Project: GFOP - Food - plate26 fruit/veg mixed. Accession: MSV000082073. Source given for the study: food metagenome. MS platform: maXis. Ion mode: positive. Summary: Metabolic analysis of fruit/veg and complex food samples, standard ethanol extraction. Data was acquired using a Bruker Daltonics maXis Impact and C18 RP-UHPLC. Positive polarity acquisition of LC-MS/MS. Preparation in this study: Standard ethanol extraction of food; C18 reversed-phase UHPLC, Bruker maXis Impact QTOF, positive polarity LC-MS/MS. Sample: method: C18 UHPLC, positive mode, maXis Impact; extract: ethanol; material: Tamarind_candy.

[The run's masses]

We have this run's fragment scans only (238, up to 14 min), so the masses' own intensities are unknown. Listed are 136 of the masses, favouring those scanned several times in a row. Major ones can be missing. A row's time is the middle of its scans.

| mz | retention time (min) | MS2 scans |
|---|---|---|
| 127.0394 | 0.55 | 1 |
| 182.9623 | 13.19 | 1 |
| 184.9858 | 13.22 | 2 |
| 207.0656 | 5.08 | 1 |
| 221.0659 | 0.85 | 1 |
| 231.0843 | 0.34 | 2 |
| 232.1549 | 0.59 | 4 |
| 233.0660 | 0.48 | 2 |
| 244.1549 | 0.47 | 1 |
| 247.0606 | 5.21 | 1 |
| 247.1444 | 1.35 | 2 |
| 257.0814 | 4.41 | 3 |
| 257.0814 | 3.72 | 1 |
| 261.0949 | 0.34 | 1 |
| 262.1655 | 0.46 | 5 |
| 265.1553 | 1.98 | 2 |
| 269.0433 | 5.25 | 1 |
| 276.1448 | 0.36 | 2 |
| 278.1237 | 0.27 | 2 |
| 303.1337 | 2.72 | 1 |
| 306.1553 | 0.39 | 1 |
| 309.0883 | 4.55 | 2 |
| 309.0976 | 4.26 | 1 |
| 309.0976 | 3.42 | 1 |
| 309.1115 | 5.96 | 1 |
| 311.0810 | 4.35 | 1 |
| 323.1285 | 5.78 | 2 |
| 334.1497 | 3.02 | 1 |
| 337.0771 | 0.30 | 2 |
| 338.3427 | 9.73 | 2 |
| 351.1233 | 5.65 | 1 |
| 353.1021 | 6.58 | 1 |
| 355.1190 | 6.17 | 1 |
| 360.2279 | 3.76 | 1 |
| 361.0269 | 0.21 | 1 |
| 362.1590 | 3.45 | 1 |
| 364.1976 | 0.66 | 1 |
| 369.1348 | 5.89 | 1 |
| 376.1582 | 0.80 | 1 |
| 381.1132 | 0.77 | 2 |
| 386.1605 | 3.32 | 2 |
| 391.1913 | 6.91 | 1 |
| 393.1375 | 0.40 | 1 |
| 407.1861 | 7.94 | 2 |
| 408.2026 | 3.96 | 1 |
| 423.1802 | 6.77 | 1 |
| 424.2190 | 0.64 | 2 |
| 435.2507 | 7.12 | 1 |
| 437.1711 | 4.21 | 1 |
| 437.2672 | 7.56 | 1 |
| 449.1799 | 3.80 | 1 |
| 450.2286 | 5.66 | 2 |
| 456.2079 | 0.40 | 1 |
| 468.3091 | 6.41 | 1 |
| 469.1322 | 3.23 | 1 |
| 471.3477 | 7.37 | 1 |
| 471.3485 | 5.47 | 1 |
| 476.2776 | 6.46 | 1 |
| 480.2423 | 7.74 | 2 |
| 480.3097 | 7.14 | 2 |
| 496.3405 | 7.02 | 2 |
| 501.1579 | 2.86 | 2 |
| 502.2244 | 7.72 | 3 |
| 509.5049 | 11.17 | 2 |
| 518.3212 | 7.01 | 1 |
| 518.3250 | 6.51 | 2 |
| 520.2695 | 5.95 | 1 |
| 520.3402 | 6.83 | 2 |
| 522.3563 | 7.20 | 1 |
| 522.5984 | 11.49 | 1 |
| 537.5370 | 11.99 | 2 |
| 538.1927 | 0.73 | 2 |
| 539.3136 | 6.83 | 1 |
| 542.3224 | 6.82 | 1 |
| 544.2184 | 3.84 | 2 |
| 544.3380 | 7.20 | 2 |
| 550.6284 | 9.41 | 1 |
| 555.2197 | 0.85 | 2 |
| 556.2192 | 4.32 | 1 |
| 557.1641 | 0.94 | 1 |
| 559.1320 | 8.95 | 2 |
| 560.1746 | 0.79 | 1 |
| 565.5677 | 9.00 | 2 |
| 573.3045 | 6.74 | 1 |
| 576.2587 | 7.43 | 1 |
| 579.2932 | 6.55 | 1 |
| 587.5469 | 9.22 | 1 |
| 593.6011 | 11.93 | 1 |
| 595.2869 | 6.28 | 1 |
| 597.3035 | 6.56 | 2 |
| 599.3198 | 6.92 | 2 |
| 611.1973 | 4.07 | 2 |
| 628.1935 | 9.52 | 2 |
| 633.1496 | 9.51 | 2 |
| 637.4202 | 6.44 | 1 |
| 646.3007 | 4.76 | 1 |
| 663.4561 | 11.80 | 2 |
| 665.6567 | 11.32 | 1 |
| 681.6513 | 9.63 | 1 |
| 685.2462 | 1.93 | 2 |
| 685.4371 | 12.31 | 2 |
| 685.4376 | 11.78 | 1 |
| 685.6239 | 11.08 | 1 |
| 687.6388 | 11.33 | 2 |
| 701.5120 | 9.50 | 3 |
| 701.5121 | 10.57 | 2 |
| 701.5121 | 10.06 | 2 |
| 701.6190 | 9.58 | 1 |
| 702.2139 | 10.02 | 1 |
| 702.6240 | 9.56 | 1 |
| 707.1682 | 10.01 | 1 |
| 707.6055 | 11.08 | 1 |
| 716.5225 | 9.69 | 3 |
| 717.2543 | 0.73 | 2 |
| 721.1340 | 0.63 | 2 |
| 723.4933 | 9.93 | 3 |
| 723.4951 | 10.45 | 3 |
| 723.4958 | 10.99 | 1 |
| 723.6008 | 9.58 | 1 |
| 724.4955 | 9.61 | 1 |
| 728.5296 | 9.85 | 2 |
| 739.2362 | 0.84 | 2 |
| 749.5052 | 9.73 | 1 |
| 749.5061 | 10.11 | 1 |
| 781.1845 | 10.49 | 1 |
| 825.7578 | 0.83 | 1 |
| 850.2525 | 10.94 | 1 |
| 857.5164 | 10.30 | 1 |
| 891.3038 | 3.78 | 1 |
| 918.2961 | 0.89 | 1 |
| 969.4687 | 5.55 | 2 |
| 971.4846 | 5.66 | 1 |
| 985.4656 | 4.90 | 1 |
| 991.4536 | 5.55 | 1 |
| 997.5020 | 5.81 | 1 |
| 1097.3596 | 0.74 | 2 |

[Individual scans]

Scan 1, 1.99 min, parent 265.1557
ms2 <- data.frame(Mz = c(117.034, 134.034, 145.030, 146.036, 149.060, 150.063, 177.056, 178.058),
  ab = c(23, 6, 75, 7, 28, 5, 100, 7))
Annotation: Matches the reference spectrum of Feruloylputrescine. Formula C14H20N2O3, ion [M+H]+, structure COc1cc(C=CC(=O)NCCCCN)ccc1O. Belongs to Phenylpropanoids and polyketides > Cinnamic acids and derivatives.
Assigned peaks: 177.056 C10H9O3+ feruloyl acylium | 149.060 C9H9O2+ (piece *C=Cc1ccc(O)c(OC)c1) | 145.030 C9H5O2+ | 117.034 C8H5O+ loss of C6H16N2O2

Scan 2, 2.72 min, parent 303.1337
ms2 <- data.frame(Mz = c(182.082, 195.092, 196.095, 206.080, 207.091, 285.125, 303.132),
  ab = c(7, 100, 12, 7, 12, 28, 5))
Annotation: Tentatively Aspergillspin B, OCC(O)C(O)CC(O)c1nccc2c1[nH]c1ccccc12 (C16H18N2O4, [M+H]+). Class: Harmala alkaloids.
Candidates for C16H18N2O4 [M+H]+, with the chance of each: 0.62 Aspergillspin B, OCC(O)C(O)CC(O)c1nccc2c1[nH]c1ccccc12 | 0.38 none of these
Assigned peaks: 303.132 precursor | 285.125 C16H17N2O3+ loss of H2O | 195.092 C13H11N2+ loss of C3H8O4 | 182.082 C9H12NO3+ loss of C7H7NO

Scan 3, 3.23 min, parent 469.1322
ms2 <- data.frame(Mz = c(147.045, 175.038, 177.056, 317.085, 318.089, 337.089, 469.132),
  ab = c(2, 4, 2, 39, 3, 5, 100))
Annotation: [M+Na]+ of C19H26O12; probably Gaultherin, COC(=O)c1ccccc1OC1OC(COC2OCC(O)C(O)C2O)C(O)C(O)C1O or a near isomer. Class: Organooxygen compounds.
Candidates for C19H26O12 [M+Na]+, with the chance of each: 0.40 Gaultherin, COC(=O)c1ccccc1OC1OC(COC2OCC(O)C(O)C2O)C(O)C(O)C1O | 0.60 none of these
Assigned peaks: 469.132 precursor | 337.089 C14H18NaO8+ loss of C5H8O4 | 317.085 C11H18NaO9+ loss of C8H8O3 | 147.045 C9H7O2+

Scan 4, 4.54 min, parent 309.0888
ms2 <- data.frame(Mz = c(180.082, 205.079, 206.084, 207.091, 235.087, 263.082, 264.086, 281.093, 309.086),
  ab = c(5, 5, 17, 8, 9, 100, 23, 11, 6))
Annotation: Likely Flazin, O=C(O)c1cc2c([nH]c3ccccc32)c(-c2ccc(CO)o2)n1 (C17H12N2O4, [M+H]+). Class: Harmala alkaloids.
Candidates for C17H12N2O4 [M+H]+, with the chance of each: 0.81 Flazin, O=C(O)c1cc2c([nH]c3ccccc32)c(-c2ccc(CO)o2)n1 | 0.19 none of these
Assigned peaks: 309.086 precursor | 281.093 C16H13N2O3+ loss of CO | 263.082 C16H11N2O2+ loss of CH2O2 | 235.087 C15H11N2O+ loss of C2H2O3 | 207.091 C14H11N2+ loss of C3H2O4 | 206.084 C14H10N2+• | 180.082 C13H10N+ loss of C4H3NO4

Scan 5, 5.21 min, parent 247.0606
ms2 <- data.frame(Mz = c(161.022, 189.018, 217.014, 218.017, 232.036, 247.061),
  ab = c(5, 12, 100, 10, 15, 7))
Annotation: Level 2: Isopimpinellin | C13H10O5 | [M+H]+ | COc1c2ccoc2c(OC)c2oc(=O)ccc12. (Phenylpropanoids and polyketides > Coumarins and derivatives)

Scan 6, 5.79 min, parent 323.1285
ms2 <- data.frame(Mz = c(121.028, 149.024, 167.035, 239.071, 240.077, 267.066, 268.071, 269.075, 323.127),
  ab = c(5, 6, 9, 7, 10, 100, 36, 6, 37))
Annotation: Level 2: Licoflavone A | C20H18O4 | [M+H]+ | CC(C)=CCc1cc2c(=O)cc(-c3ccc(O)cc3)oc2cc1O. Compound class: Flavonoids.
Assigned peaks: 323.127 precursor | 267.066 C16H11O4+ (piece *Cc1cc2c(=O)cc(-c3ccc(O)cc3)oc2cc1O) | 239.071 C15H11O3+ loss of C5H8O | 167.035 C8H7O4+ loss of C12H12 | 149.024 C8H5O3+ loss of C12H14O

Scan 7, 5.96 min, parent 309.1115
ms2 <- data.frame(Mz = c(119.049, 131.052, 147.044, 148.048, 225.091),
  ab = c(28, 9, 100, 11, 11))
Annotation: C19H16O4, seen as [M+H]+. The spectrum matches Bisdemethoxycurcumin, O=C(C=Cc1ccc(O)cc1)CC(=O)C=Cc1ccc(O)cc1 (MSI level 2). Ambiguous: 5-hydroxy-1,7-bis(4-hydroxyphenyl)hepta-1,4,6-trien-3-one (O=C(C=Cc1ccc(O)cc1)C=C(O)C=Cc1ccc(O)cc1) fits too. Class: Diarylheptanoids.
Assigned peaks: 225.091 C15H13O2+ loss of C4H4O2 | 147.044 C9H7O2+ loss of C10H10O2 | 119.049 C8H7O+ loss of C11H10O3

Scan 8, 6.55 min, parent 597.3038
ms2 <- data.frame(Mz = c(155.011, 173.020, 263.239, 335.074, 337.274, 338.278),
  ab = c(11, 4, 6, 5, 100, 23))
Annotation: A weak lead: LPI 18:2, C27H49O12P, [M+H]+.
Assigned peaks: 337.274 C21H37O3+ | 335.074 C9H20O11P+ | 263.239 C18H31O+ | 155.011 C3H8O5P+

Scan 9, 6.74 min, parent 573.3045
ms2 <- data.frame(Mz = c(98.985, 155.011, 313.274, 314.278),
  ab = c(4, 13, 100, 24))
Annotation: Likely the lipid LPI 16:0 (C25H49O12P, [M+H]+).
Assigned peaks: 313.274 C19H37O3+ | 155.011 C3H8O5P+ | 98.985 H4O4P+

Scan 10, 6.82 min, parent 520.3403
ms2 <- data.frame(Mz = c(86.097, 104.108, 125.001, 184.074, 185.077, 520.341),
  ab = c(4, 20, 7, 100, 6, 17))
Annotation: Lipid: LPC 18:2 (C26H50NO7P, [M+H]+).
Assigned peaks: 520.341 precursor | 184.074 C5H15NO4P+ | 125.001 C2H6O4P+ | 104.108 C5H14NO+ | 86.097 C5H12N+

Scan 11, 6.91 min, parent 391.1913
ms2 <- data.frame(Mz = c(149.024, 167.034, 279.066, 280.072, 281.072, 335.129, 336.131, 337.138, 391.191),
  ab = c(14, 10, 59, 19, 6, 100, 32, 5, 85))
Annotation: Tentatively Erysubin F, CC(C)=CCc1cc(-c2coc3c(CC=C(C)C)c(O)ccc3c2=O)ccc1O or a related isomer (C25H26O4, [M+H]+). Class: Isoflavonoids.
Assigned peaks: 391.191 precursor | 335.129 C21H19O4+ loss of C4H8 | 279.066 C17H11O4+ loss of C8H16 | 167.034 C8H7O4+ | 149.024 C8H5O3+

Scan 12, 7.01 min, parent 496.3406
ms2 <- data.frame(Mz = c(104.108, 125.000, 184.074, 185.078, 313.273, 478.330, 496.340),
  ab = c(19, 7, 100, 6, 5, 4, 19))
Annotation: LPC 16:0, C24H50NO7P, [M+H]+; lysophosphatidylcholine by its class-specific fragments.
Assigned peaks: 496.340 precursor | 478.330 C24H49NO6P+ loss of H2O | 313.273 C19H37O3+ loss of C5H14NO4P | 184.074 C5H15NO4P+ | 125.000 C2H6O4P+ | 104.108 C5H14NO+

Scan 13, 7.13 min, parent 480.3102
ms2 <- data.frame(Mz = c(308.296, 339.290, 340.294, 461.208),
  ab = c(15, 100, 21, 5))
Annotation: lysophosphatidylethanolamine; LPE 18:1; C23H46NO7P; [M+H]+.
Assigned peaks: 339.290 C21H39O3+ loss of C2H8NO4P | 308.296 C20H38NO+ loss of C3H9O6P

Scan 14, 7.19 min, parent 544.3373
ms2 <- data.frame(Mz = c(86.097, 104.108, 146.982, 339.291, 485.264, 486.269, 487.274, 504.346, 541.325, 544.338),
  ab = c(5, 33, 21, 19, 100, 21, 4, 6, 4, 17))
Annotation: C26H52NO7P, [M+Na]+: LPC 18:1 or an isomer (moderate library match). Double-bond position and branching are not determined. (lysophosphatidylcholine).
Assigned peaks: 544.338 precursor | 485.264 C23H43NaO7P+ loss of C3H9N | 339.291 C21H39O3+ | 146.982 C2H5NaO4P+ | 104.108 C5H14NO+ | 86.097 C5H12N+

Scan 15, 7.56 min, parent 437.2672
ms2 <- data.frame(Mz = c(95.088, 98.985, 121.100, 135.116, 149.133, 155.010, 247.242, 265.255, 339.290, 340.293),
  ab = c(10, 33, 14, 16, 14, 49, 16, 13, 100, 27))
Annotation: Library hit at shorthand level: LPA 18:1 | C21H41O7P | [M+H]+. Double-bond position and branching are not determined. Belongs to lysophosphatidic acid.
Assigned peaks: 339.290 C21H39O3+ loss of H3PO4 | 247.242 C18H31+ | 155.010 C3H8O5P+ | 149.133 C11H17+ | 98.985 H4O4P+

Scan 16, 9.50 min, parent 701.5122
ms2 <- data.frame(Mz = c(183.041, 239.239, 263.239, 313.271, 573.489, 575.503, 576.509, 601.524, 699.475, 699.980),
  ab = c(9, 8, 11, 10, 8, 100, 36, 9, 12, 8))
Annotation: Tentatively 1-palmitoyl-2-linoleoyl-glycero-3-phosphoethanol, CCCCCC=CCC=CCCCCCCCC(=O)OC(COC(=O)CCCCCCCCCCCCCCC)COP(=O)(O)OCC or a related isomer (C39H73O8P, [M+H]+). Class: Glycerophospholipids.
Assigned peaks: 575.503 C37H67O4+ loss of C2H7O4P | 573.489 C37H65O4+ | 239.239 C16H31O+

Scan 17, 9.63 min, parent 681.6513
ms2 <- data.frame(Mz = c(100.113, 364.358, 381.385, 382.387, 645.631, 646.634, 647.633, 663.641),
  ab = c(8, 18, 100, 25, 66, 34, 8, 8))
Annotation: Tentatively CCCCCCC(O)CCCCCCCCCCC(=O)NCCCCCCNC(=O)CCCCCCCCCCC(O)CCCCCC or a related isomer (C42H84N2O4, [M+H]+). Class: Fatty Acyls.
Assigned peaks: 663.641 C42H83N2O3+ loss of H2O | 645.631 C42H81N2O2+ loss of 2 H2O | 381.385 C24H49N2O+ | 364.358 C24H46NO+ | 100.113 C6H14N+

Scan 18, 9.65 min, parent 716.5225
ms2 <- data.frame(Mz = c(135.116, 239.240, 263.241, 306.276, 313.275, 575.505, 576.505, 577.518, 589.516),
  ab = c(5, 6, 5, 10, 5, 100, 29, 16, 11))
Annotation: [M+H]+ of PE 34:2, C39H74NO8P (rule-based lipid annotation). Only the total of carbons and double bonds is known.
Assigned peaks: 575.505 C37H67O4+ loss of C2H8NO4P | 313.275 C19H37O3+ | 135.116 C10H15+

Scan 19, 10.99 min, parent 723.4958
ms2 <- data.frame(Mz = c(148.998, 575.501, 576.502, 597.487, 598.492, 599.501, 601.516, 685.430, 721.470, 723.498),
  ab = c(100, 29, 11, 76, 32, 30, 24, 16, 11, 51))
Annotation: Tentatively CCCCCC=CCC=CCCCCCCCC(=O)OCC(COP(=O)(O)OCC)OC(=O)CCCCCCCCCCCCCCC or a related isomer (C39H73O8P, [M+Na]+). Class: Glycerophospholipids.
Assigned peaks: 723.498 precursor | 601.516 C37H70NaO4+ loss of C2H3O4P | 599.501 C37H68NaO4+ loss of C2H5O4P | 575.501 C35H68NaO4+ loss of C4H5O4P | 148.998 C2H7NaO4P+

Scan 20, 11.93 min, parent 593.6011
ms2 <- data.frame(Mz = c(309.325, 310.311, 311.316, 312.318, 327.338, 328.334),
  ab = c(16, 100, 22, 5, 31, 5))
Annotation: [M+H]+ of C38H76N2O2; probably CCCCCCCCCCCCCCCCCC(=O)NCCNC(=O)CCCCCCCCCCCCCCCCC or a near isomer. Class: Fatty Acyls.
Assigned peaks: 327.338 C20H43N2O+ | 310.311 C20H40NO+

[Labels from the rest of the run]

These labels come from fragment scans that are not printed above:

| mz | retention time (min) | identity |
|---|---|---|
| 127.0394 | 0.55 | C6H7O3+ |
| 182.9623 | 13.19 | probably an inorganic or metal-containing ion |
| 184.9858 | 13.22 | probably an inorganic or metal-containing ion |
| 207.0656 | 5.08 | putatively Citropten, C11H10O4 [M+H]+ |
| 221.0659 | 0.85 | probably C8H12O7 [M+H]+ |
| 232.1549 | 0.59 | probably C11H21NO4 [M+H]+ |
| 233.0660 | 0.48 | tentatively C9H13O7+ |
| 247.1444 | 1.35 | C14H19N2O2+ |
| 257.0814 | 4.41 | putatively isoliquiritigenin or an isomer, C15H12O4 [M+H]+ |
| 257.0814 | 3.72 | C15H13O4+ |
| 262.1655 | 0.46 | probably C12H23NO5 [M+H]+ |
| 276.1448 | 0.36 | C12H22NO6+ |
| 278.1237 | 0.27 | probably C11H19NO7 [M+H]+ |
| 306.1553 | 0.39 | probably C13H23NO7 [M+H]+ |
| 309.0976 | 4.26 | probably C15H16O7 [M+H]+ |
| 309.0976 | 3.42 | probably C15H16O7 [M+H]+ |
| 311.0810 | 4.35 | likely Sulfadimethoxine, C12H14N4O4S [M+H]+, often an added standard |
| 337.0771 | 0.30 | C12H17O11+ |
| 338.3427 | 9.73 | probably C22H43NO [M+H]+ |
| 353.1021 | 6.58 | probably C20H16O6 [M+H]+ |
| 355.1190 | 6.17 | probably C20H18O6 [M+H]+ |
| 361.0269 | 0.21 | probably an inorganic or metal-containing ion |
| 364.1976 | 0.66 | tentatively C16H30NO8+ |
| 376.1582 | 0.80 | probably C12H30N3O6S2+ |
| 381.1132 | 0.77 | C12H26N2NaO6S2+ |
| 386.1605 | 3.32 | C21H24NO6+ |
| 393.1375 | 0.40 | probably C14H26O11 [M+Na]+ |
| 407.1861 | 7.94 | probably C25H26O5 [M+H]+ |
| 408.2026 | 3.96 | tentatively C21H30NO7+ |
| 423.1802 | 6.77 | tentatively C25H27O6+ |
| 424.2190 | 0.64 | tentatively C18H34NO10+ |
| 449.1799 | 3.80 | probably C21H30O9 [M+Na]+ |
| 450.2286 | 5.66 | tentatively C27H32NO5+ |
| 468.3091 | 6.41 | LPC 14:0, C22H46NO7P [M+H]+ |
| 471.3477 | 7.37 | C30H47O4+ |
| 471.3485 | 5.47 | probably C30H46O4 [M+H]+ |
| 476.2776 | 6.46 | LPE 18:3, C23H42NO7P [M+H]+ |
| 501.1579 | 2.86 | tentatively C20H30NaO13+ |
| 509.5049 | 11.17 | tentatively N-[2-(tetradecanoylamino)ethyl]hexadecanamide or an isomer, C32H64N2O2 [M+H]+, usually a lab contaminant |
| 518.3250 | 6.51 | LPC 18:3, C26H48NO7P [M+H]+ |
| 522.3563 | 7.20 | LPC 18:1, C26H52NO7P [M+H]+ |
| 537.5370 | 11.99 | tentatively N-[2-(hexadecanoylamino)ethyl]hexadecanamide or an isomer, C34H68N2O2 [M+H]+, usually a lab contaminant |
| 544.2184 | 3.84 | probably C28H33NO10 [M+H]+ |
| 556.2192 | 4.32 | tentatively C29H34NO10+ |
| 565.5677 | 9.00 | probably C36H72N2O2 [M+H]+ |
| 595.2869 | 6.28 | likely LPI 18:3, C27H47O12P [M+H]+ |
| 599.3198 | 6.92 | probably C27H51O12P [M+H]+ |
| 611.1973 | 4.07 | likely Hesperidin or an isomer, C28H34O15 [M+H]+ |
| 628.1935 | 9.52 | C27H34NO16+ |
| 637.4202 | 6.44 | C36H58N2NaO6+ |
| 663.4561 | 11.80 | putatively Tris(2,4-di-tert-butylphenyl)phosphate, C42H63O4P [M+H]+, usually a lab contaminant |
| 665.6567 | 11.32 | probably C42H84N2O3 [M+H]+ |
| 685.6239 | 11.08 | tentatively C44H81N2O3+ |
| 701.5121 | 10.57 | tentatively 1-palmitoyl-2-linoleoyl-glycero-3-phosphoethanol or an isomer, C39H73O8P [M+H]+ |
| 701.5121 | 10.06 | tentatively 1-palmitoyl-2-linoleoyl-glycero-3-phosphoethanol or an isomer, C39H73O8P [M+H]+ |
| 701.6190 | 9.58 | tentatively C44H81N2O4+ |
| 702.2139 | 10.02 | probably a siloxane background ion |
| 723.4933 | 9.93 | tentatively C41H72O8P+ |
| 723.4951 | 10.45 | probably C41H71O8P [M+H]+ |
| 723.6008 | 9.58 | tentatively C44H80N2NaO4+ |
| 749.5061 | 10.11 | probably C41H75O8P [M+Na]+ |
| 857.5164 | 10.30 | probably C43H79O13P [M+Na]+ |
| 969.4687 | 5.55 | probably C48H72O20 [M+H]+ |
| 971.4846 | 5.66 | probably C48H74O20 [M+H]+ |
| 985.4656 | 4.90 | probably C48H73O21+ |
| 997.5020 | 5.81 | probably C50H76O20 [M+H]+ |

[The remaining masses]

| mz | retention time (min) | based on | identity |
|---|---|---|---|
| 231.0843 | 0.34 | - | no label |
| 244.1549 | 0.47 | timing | probably [M+H-H2O]+ of the molecule that gives 262.1655 (C12H23NO5) |
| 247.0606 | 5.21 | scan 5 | putatively Isopimpinellin, C13H10O5 [M+H]+ |
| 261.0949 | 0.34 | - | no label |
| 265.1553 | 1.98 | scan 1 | putatively Feruloylputrescine, C14H20N2O3 [M+H]+ |
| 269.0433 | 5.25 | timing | probably [M+Na]+ of the molecule that gives 247.0606 (putatively Isopimpinellin) |
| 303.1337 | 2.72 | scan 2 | tentatively Aspergillspin B, C16H18N2O4 [M+H]+ |
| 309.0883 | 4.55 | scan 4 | likely Flazin, C17H12N2O4 [M+H]+ |
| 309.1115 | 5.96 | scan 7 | putatively Bisdemethoxycurcumin or an isomer, C19H16O4 [M+H]+ |
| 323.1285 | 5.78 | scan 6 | putatively Licoflavone A, C20H18O4 [M+H]+ |
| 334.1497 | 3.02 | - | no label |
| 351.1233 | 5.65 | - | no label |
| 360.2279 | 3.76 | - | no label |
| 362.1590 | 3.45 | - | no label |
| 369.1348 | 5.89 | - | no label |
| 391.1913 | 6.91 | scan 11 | tentatively Erysubin F or an isomer, C25H26O4 [M+H]+ |
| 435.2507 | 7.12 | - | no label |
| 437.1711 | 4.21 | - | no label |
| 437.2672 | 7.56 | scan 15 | putatively LPA 18:1, C21H41O7P [M+H]+ |
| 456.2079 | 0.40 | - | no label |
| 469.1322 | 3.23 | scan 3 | likely Gaultherin or an isomer, C19H26O12 [M+Na]+ |
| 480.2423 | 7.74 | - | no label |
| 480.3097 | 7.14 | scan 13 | LPE 18:1, C23H46NO7P [M+H]+ |
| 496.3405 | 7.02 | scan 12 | LPC 16:0, C24H50NO7P [M+H]+ |
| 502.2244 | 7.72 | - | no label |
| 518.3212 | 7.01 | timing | probably [M+Na]+ of the molecule that gives 496.3405 (LPC 16:0) |
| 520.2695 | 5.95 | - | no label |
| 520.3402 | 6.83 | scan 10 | LPC 18:2, C26H50NO7P [M+H]+ |
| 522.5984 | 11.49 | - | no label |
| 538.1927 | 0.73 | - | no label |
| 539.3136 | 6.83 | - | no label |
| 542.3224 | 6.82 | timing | probably [M+Na]+ of the molecule that gives 520.3402 (LPC 18:2) |
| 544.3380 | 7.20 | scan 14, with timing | probably [M+Na]+ of the molecule that gives 522.3563 (LPC 18:1) |
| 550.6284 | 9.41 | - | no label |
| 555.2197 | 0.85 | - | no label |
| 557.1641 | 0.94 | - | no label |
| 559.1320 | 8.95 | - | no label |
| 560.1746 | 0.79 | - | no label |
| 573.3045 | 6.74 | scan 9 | likely LPI 16:0, C25H49O12P [M+H]+ |
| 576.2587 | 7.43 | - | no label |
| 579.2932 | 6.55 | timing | probably [M+H-H2O]+ of the molecule that gives 597.3035 (tentatively LPI 18:2) |
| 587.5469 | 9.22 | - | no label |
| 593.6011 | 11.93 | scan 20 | likely CCCCCCCCCCCCCCCCCC(=O)NCCNC(=O)CCCCCCCCCCCCCCCCC or an isomer, C38H76N2O2 [M+H]+, usually a lab contaminant |
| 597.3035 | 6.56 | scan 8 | tentatively LPI 18:2, C27H49O12P [M+H]+ |
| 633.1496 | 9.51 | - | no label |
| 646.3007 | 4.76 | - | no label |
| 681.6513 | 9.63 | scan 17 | tentatively CCCCCCC(O)CCCCCCCCCCC(=O)NCCCCCCNC(=O)CCCCCCCCCCC(O)CCCCCC or an isomer, C42H84N2O4 [M+H]+, usually a lab contaminant |
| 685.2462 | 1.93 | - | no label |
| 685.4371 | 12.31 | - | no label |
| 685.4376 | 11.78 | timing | probably [M+Na]+ of the molecule that gives 663.4561 (putatively Tris(2,4-di-tert-butylphenyl)phosphate), usually a lab contaminant |
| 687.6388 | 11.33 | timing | probably [M+Na]+ of the molecule that gives 665.6567 (C42H84N2O3) |
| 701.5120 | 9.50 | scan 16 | tentatively 1-palmitoyl-2-linoleoyl-glycero-3-phosphoethanol or an isomer, C39H73O8P [M+H]+ |
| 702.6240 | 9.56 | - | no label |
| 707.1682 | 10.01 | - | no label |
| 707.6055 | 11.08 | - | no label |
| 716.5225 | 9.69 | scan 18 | PE 34:2, C39H74NO8P [M+H]+ |
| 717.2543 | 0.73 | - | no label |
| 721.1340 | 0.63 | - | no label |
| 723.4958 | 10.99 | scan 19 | tentatively CCCCCC=CCC=CCCCCCCCC(=O)OCC(COP(=O)(O)OCC)OC(=O)CCCCCCCCCCCCCCC or an isomer, C39H73O8P [M+Na]+ |
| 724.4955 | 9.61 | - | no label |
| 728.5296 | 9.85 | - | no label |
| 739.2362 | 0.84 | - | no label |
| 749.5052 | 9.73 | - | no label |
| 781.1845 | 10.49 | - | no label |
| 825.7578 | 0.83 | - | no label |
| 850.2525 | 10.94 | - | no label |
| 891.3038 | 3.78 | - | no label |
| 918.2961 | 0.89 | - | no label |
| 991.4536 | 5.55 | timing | probably [M+Na]+ of the molecule that gives 969.4687 (C48H72O20) |
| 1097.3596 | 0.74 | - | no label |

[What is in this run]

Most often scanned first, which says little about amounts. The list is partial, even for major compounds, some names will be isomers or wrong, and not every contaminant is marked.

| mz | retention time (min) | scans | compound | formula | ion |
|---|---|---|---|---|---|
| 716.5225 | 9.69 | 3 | PE 34:2 | C39H74NO8P | [M+H]+ |
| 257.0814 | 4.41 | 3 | putatively isoliquiritigenin or an isomer | C15H12O4 | [M+H]+ |
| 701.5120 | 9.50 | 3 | tentatively 1-palmitoyl-2-linoleoyl-glycero-3-phosphoethanol or an isomer | C39H73O8P | [M+H]+ |
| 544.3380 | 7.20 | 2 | LPC 18:1 | C26H52NO7P | probably [M+Na]+ |
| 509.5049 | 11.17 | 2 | tentatively N-[2-(tetradecanoylamino)ethyl]hexadecanamide or an isomer, usually a lab contaminant | C32H64N2O2 | [M+H]+ |
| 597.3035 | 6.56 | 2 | tentatively LPI 18:2 | C27H49O12P | [M+H]+ |
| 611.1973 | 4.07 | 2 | likely Hesperidin or an isomer | C28H34O15 | [M+H]+ |
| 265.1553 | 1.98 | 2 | putatively Feruloylputrescine | C14H20N2O3 | [M+H]+ |
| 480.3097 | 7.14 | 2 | LPE 18:1 | C23H46NO7P | [M+H]+ |
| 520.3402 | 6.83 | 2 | LPC 18:2 | C26H50NO7P | [M+H]+ |
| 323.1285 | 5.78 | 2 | putatively Licoflavone A | C20H18O4 | [M+H]+ |
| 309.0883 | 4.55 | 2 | likely Flazin | C17H12N2O4 | [M+H]+ |
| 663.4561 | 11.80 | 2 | putatively Tris(2,4-di-tert-butylphenyl)phosphate, usually a lab contaminant | C42H63O4P | [M+H]+ |
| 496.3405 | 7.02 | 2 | LPC 16:0 | C24H50NO7P | [M+H]+ |
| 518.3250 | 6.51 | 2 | LPC 18:3 | C26H48NO7P | [M+H]+ |
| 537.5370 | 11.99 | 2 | tentatively N-[2-(hexadecanoylamino)ethyl]hexadecanamide or an isomer, usually a lab contaminant | C34H68N2O2 | [M+H]+ |
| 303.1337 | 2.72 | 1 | tentatively Aspergillspin B | C16H18N2O4 | [M+H]+ |
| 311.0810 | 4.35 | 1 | likely Sulfadimethoxine, often an added standard | C12H14N4O4S | [M+H]+ |
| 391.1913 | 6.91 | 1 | tentatively Erysubin F or an isomer | C25H26O4 | [M+H]+ |
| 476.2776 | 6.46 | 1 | LPE 18:3 | C23H42NO7P | [M+H]+ |
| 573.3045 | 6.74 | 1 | likely LPI 16:0 | C25H49O12P | [M+H]+ |
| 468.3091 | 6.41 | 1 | LPC 14:0 | C22H46NO7P | [M+H]+ |
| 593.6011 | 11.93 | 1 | likely CCCCCCCCCCCCCCCCCC(=O)NCCNC(=O)CCCCCCCCCCCCCCCCC or an isomer, usually a lab contaminant | C38H76N2O2 | [M+H]+ |
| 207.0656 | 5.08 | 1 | putatively Citropten | C11H10O4 | [M+H]+ |
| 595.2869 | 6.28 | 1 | likely LPI 18:3 | C27H47O12P | [M+H]+ |
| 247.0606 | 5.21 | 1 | putatively Isopimpinellin | C13H10O5 | [M+H]+ |
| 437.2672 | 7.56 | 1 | putatively LPA 18:1 | C21H41O7P | [M+H]+ |
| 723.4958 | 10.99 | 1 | tentatively CCCCCC=CCC=CCCCCCCCC(=O)OCC(COP(=O)(O)OCC)OC(=O)CCCCCCCCCCCCCCC or an isomer | C39H73O8P | [M+Na]+ |
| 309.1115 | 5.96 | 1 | putatively Bisdemethoxycurcumin or an isomer | C19H16O4 | [M+H]+ |
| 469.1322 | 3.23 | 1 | likely Gaultherin or an isomer | C19H26O12 | [M+Na]+ |
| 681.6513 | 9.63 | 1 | tentatively CCCCCCC(O)CCCCCCCCCCC(=O)NCCCCCCNC(=O)CCCCCCCCCCC(O)CCCCCC or an isomer, usually a lab contaminant | C42H84N2O4 | [M+H]+ |